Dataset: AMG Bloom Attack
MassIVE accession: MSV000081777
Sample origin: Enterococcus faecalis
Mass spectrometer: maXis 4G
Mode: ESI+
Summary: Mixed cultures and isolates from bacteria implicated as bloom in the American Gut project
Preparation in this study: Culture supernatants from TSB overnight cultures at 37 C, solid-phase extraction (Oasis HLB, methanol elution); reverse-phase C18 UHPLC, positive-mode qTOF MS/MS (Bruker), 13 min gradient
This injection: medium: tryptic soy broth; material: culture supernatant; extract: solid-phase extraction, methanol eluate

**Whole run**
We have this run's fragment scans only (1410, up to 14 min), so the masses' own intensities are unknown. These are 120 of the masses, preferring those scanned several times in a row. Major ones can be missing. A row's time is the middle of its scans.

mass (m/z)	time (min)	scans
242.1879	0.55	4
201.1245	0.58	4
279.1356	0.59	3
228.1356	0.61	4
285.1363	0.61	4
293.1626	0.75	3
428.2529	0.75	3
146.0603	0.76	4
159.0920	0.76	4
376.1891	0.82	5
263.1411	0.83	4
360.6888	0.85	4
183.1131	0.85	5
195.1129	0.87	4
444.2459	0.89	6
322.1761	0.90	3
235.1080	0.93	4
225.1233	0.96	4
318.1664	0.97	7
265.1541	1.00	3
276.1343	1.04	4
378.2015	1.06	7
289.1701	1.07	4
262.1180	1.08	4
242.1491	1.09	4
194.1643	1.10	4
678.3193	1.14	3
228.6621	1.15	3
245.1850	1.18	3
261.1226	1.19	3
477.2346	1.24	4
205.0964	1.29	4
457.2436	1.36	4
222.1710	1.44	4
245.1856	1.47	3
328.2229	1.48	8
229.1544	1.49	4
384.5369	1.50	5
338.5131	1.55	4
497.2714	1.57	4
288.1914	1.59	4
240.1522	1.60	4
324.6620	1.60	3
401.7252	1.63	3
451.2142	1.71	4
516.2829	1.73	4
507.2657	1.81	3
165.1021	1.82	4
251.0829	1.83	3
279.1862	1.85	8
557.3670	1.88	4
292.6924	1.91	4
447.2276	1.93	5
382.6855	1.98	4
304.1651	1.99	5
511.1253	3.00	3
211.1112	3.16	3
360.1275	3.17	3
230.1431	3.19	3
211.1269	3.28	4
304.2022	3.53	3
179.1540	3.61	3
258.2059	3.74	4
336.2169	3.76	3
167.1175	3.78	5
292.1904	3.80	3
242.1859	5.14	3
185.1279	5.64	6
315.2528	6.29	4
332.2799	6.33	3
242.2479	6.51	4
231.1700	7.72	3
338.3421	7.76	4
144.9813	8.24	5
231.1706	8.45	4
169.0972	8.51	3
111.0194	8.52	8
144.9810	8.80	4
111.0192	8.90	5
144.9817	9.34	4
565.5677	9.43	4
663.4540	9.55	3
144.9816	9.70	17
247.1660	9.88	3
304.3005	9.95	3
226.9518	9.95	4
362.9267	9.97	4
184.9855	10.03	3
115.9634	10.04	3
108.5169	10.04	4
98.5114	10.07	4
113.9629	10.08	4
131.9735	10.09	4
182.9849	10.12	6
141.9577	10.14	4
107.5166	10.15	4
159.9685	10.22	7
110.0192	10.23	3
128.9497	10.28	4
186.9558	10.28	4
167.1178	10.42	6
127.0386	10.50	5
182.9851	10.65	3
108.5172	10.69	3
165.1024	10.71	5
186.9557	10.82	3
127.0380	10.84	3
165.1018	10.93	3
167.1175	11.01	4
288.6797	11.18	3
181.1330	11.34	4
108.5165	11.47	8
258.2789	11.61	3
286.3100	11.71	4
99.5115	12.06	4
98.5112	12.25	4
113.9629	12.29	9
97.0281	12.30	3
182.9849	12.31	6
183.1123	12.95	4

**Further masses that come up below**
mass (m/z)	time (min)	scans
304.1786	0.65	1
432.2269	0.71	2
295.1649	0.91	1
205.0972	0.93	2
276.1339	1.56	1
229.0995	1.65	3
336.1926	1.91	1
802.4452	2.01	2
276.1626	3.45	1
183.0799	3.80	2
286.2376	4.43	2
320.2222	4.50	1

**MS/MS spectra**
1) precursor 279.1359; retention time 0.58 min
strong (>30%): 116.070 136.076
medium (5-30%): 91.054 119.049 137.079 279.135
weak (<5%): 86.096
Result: Neutral formula C14H18N2O4 ([M+H]+); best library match tyrosyl-proline, SMILES NC(Cc1ccc(O)cc1)C(=O)N1CCCC1C(=O)O.
Peak formulas, by exact mass: 86.096 = C5H12N+ | 91.054 = C7H7+ benzyl/tropylium | 116.070 = C5H10NO2+ (*N1CCCC1C(=O)O) | 119.049 = C8H7O+ | 136.076 = C8H10NO+ tyrosine immonium | 279.135 = C14H19N2O4+ precursor

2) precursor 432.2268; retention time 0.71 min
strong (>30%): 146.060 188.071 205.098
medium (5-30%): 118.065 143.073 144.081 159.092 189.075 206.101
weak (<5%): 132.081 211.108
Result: Tentatively CC(C)CC(NC(=O)C(N)CC(N)=O)C(=O)NC(Cc1c[nH]c2ccccc12)C(=O)O or a related isomer (C21H29N5O5, [M+H]+). Confidence 0.52.
Chance of each structure for C21H29N5O5 [M+H]+: CC(C)CC(NC(=O)C(N)CC(N)=O)C(=O)NC(Cc1c[nH]c2ccccc12)C(=O)O 23% | CCC(C)C(NC(=O)C(N)CC(N)=O)C(=O)NC(Cc1c[nH]c2ccccc12)C(=O)O 7% | other 70%
Peak formulas, by exact mass: 118.065 = C8H8N+ | 132.081 = C9H10N+ | 144.081 = C10H10N+ | 146.060 = C9H8NO+ | 159.092 = C10H11N2+ | 188.071 = C11H10NO2+ | 205.098 = C11H13N2O2+ | 211.108 = C10H15N2O3+

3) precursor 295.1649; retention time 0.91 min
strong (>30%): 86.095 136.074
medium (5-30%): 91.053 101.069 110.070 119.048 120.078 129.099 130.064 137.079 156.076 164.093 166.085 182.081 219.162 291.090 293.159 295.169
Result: Likely H-Leu-Tyr-OH, CC(C)CC(N)C(=O)NC(Cc1ccc(O)cc1)C(=O)O or a close isomer (C15H22N2O4, [M+H]+). Confidence 0.82.
Chance of each structure for C15H22N2O4 [M+H]+: H-Leu-Tyr-OH, CC(C)CC(N)C(=O)NC(Cc1ccc(O)cc1)C(=O)O 16% | H-Tyr-Ile-OH, CCC(C)C(NC(=O)C(N)Cc1ccc(O)cc1)C(=O)O 4% | H-Tyr-Leu-OH, CC(C)CC(NC(=O)C(N)Cc1ccc(O)cc1)C(=O)O 4% | Ile-Tyr, CCC(C)C(N)C(=O)NC(Cc1ccc(O)cc1)C(=O)O 3% | other 73%
Peak formulas, by exact mass: 86.095 = C5H12N+ | 91.053 = C7H7+ | 119.048 = C8H7O+ | 130.064 = C9H8N+ | 136.074 = C8H10NO+ | 166.085 = C9H12NO2+ | 182.081 = C9H12NO3+

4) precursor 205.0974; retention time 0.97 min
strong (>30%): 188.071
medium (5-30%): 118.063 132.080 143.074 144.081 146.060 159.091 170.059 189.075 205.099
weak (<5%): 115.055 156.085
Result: Putatively Tryptophan (C11H12N2O2, [M+H]+): NC(Cc1c[nH]c2ccccc12)C(=O)O The spectrum does not separate it from O=C(O)CNCc1c[nH]c2ccccc12.
Peak formulas, by exact mass: 115.055 = C9H7+ (loss of C2H6N2O2) | 118.063 = C8H8N+ (loss of C3H5NO2) | 132.080 = C9H10N+ (loss of C2H3NO2) | 144.081 = C10H10N+ (loss of CH3NO2) | 146.060 = C9H8NO+ (loss of C2H5NO) | 159.091 = C10H11N2+ (loss of CH2O2) | 170.059 = C11H8NO+ (loss of H2O + NH3) | 188.071 = C11H10NO2+ (loss of NH3)

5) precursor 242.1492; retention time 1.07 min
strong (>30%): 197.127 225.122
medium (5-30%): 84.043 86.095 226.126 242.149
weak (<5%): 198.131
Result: Tentatively CC(C)CC1NC(=O)C(CCC(N)=O)NC1=O or a related isomer (C11H19N3O3, [M+H]+). Confidence 0.63.
Peak formulas, by exact mass: 84.043 = C4H6NO+ | 86.095 = C5H12N+ | 197.127 = C10H17N2O2+ (loss of CH3NO) | 225.122 = C11H17N2O3+ (loss of NH3) | 242.149 = C11H20N3O3+ precursor

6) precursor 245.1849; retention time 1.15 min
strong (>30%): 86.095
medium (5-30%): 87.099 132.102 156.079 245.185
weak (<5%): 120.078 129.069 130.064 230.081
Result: Likely Leucylleucine, CC(C)CC(N)C(=O)NC(CC(C)C)C(=O)O or a close isomer (C12H24N2O3, [M+H]+). Confidence 0.75.
Peak formulas, by exact mass: 86.095 = C5H12N+ | 129.069 = C10H9+ | 130.064 = C9H8N+ | 132.102 = C6H14NO2+ | 245.185 = C12H25N2O3+ precursor

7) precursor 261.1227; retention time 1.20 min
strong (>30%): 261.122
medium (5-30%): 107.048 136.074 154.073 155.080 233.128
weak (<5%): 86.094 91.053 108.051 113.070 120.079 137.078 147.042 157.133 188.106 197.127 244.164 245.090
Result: Level 3: C14H16N2O3 | [M+H]+ | cyclo(tyrosyl-prolyl) or isomer | O=C1C(Cc2ccc(O)cc2)N=C(O)C2CCCN12.
Peak formulas, by exact mass: 91.053 = C7H7+ | 107.048 = C7H7O+ | 113.070 = C5H9N2O+ | 136.074 = C8H10NO+ | 155.080 = C7H11N2O2+ | 188.106 = C12H14NO+ (loss of C2H3NO2) | 233.128 = C13H17N2O2+ (loss of CO) | 261.122 = C14H17N2O3+ precursor

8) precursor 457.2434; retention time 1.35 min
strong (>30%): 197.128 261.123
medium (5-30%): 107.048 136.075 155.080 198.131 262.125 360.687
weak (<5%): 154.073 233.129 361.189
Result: Tentatively Mabetailiamide, CC(C)C1NC(=O)C2CCCN2C(=O)C(Cc2ccc(O)cc2)NC(=O)C2CCCN2C1=O or a related isomer (C24H32N4O5, [M+H]+). Confidence 0.59. Class: Carboxylic acids and derivatives.
Peak formulas, by exact mass: 107.048 = C7H7O+ | 136.075 = C8H10NO+ | 155.080 = C7H11N2O2+ | 197.128 = C10H17N2O2+ | 233.129 = C13H17N2O2+ | 261.123 = C14H17N2O3+

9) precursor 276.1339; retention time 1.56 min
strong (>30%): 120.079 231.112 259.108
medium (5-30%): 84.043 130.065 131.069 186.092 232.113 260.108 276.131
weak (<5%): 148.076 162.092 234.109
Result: Likely Cyclo(S-Phe-S-Gln), NC(=O)CCC1NC(=O)C(Cc2ccccc2)NC1=O or a close isomer (C14H17N3O3, [M+H]+). Confidence 0.73.
Peak formulas, by exact mass: 84.043 = C4H6NO+ | 120.079 = C8H10N+ | 130.065 = C9H8N+ | 148.076 = C9H10NO+ | 162.092 = C10H12NO+ | 186.092 = C12H12NO+ (loss of C2H6N2O2) | 231.112 = C13H15N2O2+ (loss of CH3NO) | 259.108 = C14H15N2O3+ (loss of NH3) | 276.131 = C14H18N3O3+ precursor

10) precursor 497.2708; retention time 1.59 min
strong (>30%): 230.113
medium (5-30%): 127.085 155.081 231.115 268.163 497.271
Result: Tentatively CCC(C)C(NC(=O)C1CCCN1C(=O)CN)C(=O)N1CCCC1C(=O)NC(CC(N)=O)C(=O)O or a related isomer (C22H36N6O7, [M+H]+). Confidence 0.52. Class: Polypeptides.
Peak formulas, by exact mass: 127.085 = C6H11N2O+ | 155.081 = C7H11N2O2+ | 230.113 = C9H16N3O4+ | 497.271 = C22H37N6O7+ precursor

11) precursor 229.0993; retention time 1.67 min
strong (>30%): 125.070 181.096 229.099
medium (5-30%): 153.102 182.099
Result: Tentatively cyclo(methionylpropyl), CSCCC1NC(=O)C2CCCN2C1=O or a related isomer (C10H16N2O2S, [M+H]+). Confidence 0.60.
Peak formulas, by exact mass: 125.070 = C6H9N2O+ | 153.102 = C8H13N2O+ (loss of C2H4OS) | 181.096 = C9H13N2O2+ (loss of CH4S) | 229.099 = C10H17N2O2S+ precursor

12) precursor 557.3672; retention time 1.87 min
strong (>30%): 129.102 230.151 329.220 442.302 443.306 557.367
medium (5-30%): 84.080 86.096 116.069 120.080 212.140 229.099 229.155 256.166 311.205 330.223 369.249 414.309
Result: Tentatively CCC(C)C(NC(=O)C(NC(=O)C(CCCCN)NC(=O)C(N)C(C)O)C(C)C)C(=O)N1CCCC1C(=O)O or a related isomer (C26H48N6O7, [M+H]+). Confidence 0.51.
Chance of each structure for C26H48N6O7 [M+H]+: CCC(C)C(NC(=O)C(NC(=O)C(CCCCN)NC(=O)C(N)C(C)O)C(C)C)C(=O)N1CCCC1C(=O)O 16% | other 84%
Peak formulas, by exact mass: 84.080 = C5H10N+ | 86.096 = C5H12N+ | 120.080 = C8H10N+ | 129.102 = C6H13N2O+ | 212.140 = C10H18N3O2+ | 229.099 = C18H13+ | 229.155 = C11H21N2O3+ | 230.151 = C10H20N3O3+ | 256.166 = C12H22N3O3+ | 329.220 = C15H29N4O4+ | 369.249 = C18H33N4O4+ | 442.302 = C21H40N5O5+ | 557.367 = C26H49N6O7+ precursor

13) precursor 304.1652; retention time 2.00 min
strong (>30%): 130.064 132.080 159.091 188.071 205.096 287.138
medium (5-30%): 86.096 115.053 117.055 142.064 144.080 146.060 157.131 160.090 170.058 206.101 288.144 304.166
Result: Tentatively tryptophylvaline, CC(C)C(NC(=O)C(N)Cc1c[nH]c2ccccc12)C(=O)O or a related isomer (C16H21N3O3, [M+H]+). Confidence 0.56. Class: Carboxylic acids and derivatives.
Peak formulas, by exact mass: 86.096 = C5H12N+ | 115.053 = C9H7+ | 117.055 = C5H9O3+ | 130.064 = C9H8N+ | 132.080 = C9H10N+ | 142.064 = C10H8N+ | 144.080 = C10H10N+ | 146.060 = C9H8NO+ | 159.091 = C10H11N2+ | 170.058 = C11H8NO+ | 188.071 = C11H10NO2+ | 205.096 = C11H13N2O2+ (loss of C5H9NO) | 287.138 = C16H19N2O3+ (loss of NH3) | 304.166 = C16H22N3O3+ precursor

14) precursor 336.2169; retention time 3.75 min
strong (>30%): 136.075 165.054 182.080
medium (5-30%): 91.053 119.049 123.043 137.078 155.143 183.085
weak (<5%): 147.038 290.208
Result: [M+H]+ of C19H29NO4. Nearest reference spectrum C10:0 N-Acyl Tyrosine, CCCCCCCCCC(=O)NC(Cc1ccc(O)cc1)C(=O)O; the fit is partial, so an isomer is as likely.
Peak formulas, by exact mass: 91.053 = C7H7+ | 119.049 = C8H7O+ | 123.043 = C7H7O2+ | 136.075 = C8H10NO+ | 155.143 = C10H19O+ | 165.054 = C9H9O3+ | 182.080 = C9H12NO3+ | 290.208 = C18H28NO2+ (loss of CH2O2)

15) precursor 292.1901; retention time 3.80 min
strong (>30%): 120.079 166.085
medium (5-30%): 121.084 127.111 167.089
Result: Neutral formula C17H25NO3 ([M+H]+); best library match Phe-C8:0, SMILES N(C(=O)CCCCCCC)C(Cc1ccccc1)C(=O)O.
Peak formulas, by exact mass: 120.079 = C8H10N+ phenylalanine immonium | 127.111 = C8H15O+ (*C(=O)CCCCCCC) | 166.085 = C9H12NO2+ (*NC(Cc1ccccc1)C(=O)O)

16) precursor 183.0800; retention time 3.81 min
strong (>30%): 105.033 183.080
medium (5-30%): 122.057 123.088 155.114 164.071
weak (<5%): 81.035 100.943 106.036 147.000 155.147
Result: [M+H]+ of C13H10O; best candidate, uncertain: Benzophenone, O=C(c1ccccc1)c1ccccc1. Confidence 0.58. Class: Benzene and substituted derivatives.
Chance of each structure for C13H10O [M+H]+: Benzophenone, O=C(c1ccccc1)c1ccccc1 58% | other 42%
Peak formulas, by exact mass: 81.035 = C5H5O+ | 105.033 = C7H5O+ (loss of C6H6) | 183.080 = C13H11O+ precursor

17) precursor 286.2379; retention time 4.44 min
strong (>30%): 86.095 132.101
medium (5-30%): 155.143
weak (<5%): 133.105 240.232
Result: Tentatively 2-(decanoylamino)hexanoic acid, CCCCCCCCCC(=O)NC(CCCC)C(=O)O or a related isomer (C16H31NO3, [M+H]+). Confidence 0.51.
Peak formulas, by exact mass: 86.095 = C5H12N+ | 132.101 = C6H14NO2+ | 155.143 = C10H19O+ | 240.232 = C15H30NO+ (loss of CH2O2)

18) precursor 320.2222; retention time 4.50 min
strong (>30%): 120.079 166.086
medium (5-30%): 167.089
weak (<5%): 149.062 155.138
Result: Putatively Phe-C10:0 (C19H29NO3, [M+H]+): CCCCCCCCCC(=O)NC(Cc1ccccc1)C(=O)O.
Peak formulas, by exact mass: 120.079 = C8H10N+ phenylalanine immonium | 166.086 = C9H12NO2+ (*NC(Cc1ccccc1)C(=O)O)

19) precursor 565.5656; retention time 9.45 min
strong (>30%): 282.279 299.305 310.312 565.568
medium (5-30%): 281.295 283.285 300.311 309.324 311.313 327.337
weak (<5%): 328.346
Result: Likely N-[2-(hexadecanoylamino)ethyl]octadecanamide, CCCCCCCCCCCCCCCCCC(=O)NCCNC(=O)CCCCCCCCCCCCCCC or a close isomer (C36H72N2O2, [M+H]+). Confidence 0.73.
Peak formulas, by exact mass: 281.295 = C18H37N2+ | 282.279 = C18H36NO+ | 299.305 = C18H39N2O+ | 309.324 = C20H41N2+ | 310.312 = C20H40NO+ | 327.337 = C20H43N2O+ | 565.568 = C36H73N2O2+ precursor

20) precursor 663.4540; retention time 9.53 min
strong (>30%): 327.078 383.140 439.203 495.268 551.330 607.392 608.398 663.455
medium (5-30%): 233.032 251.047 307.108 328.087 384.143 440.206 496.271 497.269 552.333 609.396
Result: [M+H]+, C42H63O4P, CC(C)(C)c1ccc(OP(=O)(Oc2ccc(C(C)(C)C)cc2C(C)(C)C)Oc2ccc(C(C)(C)C)cc2C(C)(C)C)c(C(C)(C)C)c1, Tris(2,4-di-tert-butylphenyl)phosphate [level 2].
Peak formulas, by exact mass: 383.140 = C22H24O4P+ | 439.203 = C26H32O4P+ | 495.268 = C30H40O4P+ | 551.330 = C34H48O4P+ | 607.392 = C38H56O4P+ (loss of C4H8) | 663.455 = C42H64O4P+ precursor

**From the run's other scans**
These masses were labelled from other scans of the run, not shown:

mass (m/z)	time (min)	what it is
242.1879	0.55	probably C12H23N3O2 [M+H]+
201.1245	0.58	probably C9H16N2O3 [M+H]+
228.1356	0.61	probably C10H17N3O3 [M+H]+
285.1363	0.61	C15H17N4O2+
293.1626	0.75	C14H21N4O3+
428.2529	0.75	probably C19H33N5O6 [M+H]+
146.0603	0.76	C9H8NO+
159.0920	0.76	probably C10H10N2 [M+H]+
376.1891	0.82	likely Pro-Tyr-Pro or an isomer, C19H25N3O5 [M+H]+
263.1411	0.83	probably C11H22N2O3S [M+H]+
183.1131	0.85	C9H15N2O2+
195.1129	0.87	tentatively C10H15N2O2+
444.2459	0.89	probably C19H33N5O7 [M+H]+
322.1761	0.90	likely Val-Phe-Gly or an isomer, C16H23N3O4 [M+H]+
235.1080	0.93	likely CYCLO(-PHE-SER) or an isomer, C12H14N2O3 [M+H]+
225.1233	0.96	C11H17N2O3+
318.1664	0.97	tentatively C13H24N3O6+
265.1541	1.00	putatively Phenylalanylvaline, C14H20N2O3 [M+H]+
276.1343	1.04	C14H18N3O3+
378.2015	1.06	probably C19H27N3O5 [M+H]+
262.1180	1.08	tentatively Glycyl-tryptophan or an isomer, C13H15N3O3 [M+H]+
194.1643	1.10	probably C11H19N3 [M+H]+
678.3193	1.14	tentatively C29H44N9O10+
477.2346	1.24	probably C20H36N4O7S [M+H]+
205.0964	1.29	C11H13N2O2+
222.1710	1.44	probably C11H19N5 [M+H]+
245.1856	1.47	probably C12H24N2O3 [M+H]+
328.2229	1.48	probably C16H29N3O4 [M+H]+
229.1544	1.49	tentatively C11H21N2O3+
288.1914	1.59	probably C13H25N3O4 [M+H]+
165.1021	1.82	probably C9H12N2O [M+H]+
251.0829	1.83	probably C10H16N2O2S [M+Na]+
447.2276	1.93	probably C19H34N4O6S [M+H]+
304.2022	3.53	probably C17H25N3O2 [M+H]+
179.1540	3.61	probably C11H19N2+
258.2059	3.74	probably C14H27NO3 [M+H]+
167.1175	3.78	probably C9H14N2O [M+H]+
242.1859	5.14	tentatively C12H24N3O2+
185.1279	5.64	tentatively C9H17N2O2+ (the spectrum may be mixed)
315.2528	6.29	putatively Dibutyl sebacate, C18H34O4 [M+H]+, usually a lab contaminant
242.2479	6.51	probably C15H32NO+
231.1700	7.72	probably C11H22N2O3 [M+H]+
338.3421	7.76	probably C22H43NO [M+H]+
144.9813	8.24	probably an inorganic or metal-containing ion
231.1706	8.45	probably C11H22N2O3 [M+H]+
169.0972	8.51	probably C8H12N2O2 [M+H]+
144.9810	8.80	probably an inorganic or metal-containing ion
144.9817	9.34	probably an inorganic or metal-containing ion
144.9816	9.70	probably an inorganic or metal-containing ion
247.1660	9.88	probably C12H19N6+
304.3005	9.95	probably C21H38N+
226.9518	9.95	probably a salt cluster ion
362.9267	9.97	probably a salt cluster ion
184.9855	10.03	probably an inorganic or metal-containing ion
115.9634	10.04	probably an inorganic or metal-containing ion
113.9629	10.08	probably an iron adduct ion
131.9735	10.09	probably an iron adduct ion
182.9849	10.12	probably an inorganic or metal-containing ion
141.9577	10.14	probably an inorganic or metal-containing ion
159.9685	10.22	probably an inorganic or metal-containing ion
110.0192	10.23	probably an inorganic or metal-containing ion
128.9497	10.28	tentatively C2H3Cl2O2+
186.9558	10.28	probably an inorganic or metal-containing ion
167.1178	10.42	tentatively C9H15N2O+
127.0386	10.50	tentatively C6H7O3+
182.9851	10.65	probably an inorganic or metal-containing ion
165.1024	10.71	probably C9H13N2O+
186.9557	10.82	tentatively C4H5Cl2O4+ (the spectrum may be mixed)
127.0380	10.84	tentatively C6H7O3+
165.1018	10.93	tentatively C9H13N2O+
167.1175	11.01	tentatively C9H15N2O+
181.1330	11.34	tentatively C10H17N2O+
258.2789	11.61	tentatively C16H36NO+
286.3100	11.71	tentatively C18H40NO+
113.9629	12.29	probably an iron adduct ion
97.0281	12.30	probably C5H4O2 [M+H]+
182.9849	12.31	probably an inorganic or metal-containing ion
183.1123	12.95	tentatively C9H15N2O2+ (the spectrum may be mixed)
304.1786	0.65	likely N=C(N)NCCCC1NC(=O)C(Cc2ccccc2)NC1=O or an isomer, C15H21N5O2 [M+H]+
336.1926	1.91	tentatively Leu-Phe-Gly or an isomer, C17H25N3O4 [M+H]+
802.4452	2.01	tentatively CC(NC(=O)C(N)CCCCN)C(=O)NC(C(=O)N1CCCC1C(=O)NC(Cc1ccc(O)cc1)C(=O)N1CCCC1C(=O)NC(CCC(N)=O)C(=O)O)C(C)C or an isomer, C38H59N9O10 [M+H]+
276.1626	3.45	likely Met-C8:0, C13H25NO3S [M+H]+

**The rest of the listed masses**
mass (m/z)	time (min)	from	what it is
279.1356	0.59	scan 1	putatively tyrosyl-proline, C14H18N2O4 [M+H]+
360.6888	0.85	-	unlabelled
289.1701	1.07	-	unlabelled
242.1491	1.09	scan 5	tentatively CC(C)CC1NC(=O)C(CCC(N)=O)NC1=O or an isomer, C11H19N3O3 [M+H]+
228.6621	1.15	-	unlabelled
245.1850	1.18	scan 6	likely Leucylleucine or an isomer, C12H24N2O3 [M+H]+
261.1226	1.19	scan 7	tentatively cyclo(tyrosyl-prolyl) or an isomer, C14H16N2O3 [M+H]+
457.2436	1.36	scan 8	tentatively Mabetailiamide or an isomer, C24H32N4O5 [M+H]+
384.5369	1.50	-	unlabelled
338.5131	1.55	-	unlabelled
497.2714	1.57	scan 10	tentatively CCC(C)C(NC(=O)C1CCCN1C(=O)CN)C(=O)N1CCCC1C(=O)NC(CC(N)=O)C(=O)O or an isomer, C22H36N6O7 [M+H]+
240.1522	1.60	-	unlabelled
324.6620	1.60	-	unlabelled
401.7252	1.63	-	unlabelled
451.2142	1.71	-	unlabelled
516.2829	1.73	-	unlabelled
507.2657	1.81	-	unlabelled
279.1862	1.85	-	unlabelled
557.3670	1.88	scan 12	tentatively CCC(C)C(NC(=O)C(NC(=O)C(CCCCN)NC(=O)C(N)C(C)O)C(C)C)C(=O)N1CCCC1C(=O)O or an isomer, C26H48N6O7 [M+H]+
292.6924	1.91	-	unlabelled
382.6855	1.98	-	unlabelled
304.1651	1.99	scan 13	tentatively tryptophylvaline or an isomer, C16H21N3O3 [M+H]+
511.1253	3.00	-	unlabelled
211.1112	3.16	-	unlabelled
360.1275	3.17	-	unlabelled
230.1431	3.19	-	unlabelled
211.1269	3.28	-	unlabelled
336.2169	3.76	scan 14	tentatively C10:0 N-Acyl Tyrosine or an isomer, C19H29NO4 [M+H]+
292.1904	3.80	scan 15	putatively Phe-C8:0, C17H25NO3 [M+H]+
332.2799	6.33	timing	probably [M+NH4]+ of the molecule that gives 315.2528 (putatively Dibutyl sebacate), usually a lab contaminant
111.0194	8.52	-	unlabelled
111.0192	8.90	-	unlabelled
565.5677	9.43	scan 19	likely N-[2-(hexadecanoylamino)ethyl]octadecanamide or an isomer, C36H72N2O2 [M+H]+, usually a lab contaminant
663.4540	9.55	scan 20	putatively Tris(2,4-di-tert-butylphenyl)phosphate, C42H63O4P [M+H]+, usually a lab contaminant
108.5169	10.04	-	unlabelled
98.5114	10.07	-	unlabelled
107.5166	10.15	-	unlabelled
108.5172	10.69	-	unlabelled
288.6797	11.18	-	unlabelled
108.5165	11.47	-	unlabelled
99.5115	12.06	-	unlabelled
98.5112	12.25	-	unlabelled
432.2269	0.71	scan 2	tentatively CC(C)CC(NC(=O)C(N)CC(N)=O)C(=O)NC(Cc1c[nH]c2ccccc12)C(=O)O or an isomer, C21H29N5O5 [M+H]+
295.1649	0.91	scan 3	likely H-Leu-Tyr-OH or an isomer, C15H22N2O4 [M+H]+
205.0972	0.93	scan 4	putatively Tryptophan or an isomer, C11H12N2O2 [M+H]+
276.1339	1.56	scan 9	likely Cyclo(S-Phe-S-Gln) or an isomer, C14H17N3O3 [M+H]+
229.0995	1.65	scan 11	tentatively cyclo(methionylpropyl) or an isomer, C10H16N2O2S [M+H]+
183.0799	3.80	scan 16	tentatively Benzophenone, C13H10O [M+H]+, usually a lab contaminant
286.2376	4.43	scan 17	tentatively 2-(decanoylamino)hexanoic acid or an isomer, C16H31NO3 [M+H]+
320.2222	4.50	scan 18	putatively Phe-C10:0, C19H29NO3 [M+H]+

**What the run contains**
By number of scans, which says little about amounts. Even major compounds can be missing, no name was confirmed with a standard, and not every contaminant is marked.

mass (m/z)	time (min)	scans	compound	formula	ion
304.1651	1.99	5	tentatively tryptophylvaline or an isomer	C16H21N3O3	[M+H]+
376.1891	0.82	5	likely Pro-Tyr-Pro or an isomer	C19H25N3O5	[M+H]+
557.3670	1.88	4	tentatively CCC(C)C(NC(=O)C(NC(=O)C(CCCCN)NC(=O)C(N)C(C)O)C(C)C)C(=O)N1CCCC1C(=O)O or an isomer	C26H48N6O7	[M+H]+
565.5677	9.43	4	likely N-[2-(hexadecanoylamino)ethyl]octadecanamide or an isomer, usually a lab contaminant	C36H72N2O2	[M+H]+
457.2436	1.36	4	tentatively Mabetailiamide or an isomer	C24H32N4O5	[M+H]+
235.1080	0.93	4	likely CYCLO(-PHE-SER) or an isomer	C12H14N2O3	[M+H]+
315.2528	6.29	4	putatively Dibutyl sebacate, usually a lab contaminant	C18H34O4	[M+H]+
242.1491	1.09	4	tentatively CC(C)CC1NC(=O)C(CCC(N)=O)NC1=O or an isomer	C11H19N3O3	[M+H]+
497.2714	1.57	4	tentatively CCC(C)C(NC(=O)C1CCCN1C(=O)CN)C(=O)N1CCCC1C(=O)NC(CC(N)=O)C(=O)O or an isomer	C22H36N6O7	[M+H]+
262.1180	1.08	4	tentatively Glycyl-tryptophan or an isomer	C13H15N3O3	[M+H]+
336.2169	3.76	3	tentatively C10:0 N-Acyl Tyrosine or an isomer	C19H29NO4	[M+H]+
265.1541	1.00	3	putatively Phenylalanylvaline	C14H20N2O3	[M+H]+
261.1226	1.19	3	tentatively cyclo(tyrosyl-prolyl) or an isomer	C14H16N2O3	[M+H]+
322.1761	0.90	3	likely Val-Phe-Gly or an isomer	C16H23N3O4	[M+H]+
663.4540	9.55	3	putatively Tris(2,4-di-tert-butylphenyl)phosphate, usually a lab contaminant	C42H63O4P	[M+H]+
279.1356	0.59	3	putatively tyrosyl-proline	C14H18N2O4	[M+H]+
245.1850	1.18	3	likely Leucylleucine or an isomer	C12H24N2O3	[M+H]+
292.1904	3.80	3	putatively Phe-C8:0	C17H25NO3	[M+H]+
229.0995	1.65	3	tentatively cyclo(methionylpropyl) or an isomer	C10H16N2O2S	[M+H]+
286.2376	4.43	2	tentatively 2-(decanoylamino)hexanoic acid or an isomer	C16H31NO3	[M+H]+
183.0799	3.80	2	tentatively Benzophenone, usually a lab contaminant	C13H10O	[M+H]+
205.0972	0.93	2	putatively Tryptophan or an isomer	C11H12N2O2	[M+H]+
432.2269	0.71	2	tentatively CC(C)CC(NC(=O)C(N)CC(N)=O)C(=O)NC(Cc1c[nH]c2ccccc12)C(=O)O or an isomer	C21H29N5O5	[M+H]+
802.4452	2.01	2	tentatively CC(NC(=O)C(N)CCCCN)C(=O)NC(C(=O)N1CCCC1C(=O)NC(Cc1ccc(O)cc1)C(=O)N1CCCC1C(=O)NC(CCC(N)=O)C(=O)O)C(C)C or an isomer	C38H59N9O10	[M+H]+
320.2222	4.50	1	putatively Phe-C10:0	C19H29NO3	[M+H]+
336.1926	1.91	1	tentatively Leu-Phe-Gly or an isomer	C17H25N3O4	[M+H]+
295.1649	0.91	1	likely H-Leu-Tyr-OH or an isomer	C15H22N2O4	[M+H]+
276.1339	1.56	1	likely Cyclo(S-Phe-S-Gln) or an isomer	C14H17N3O3	[M+H]+
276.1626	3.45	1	likely Met-C8:0	C13H25NO3S	[M+H]+
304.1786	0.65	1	likely N=C(N)NCCCC1NC(=O)C(Cc2ccccc2)NC1=O or an isomer	C15H21N5O2	[M+H]+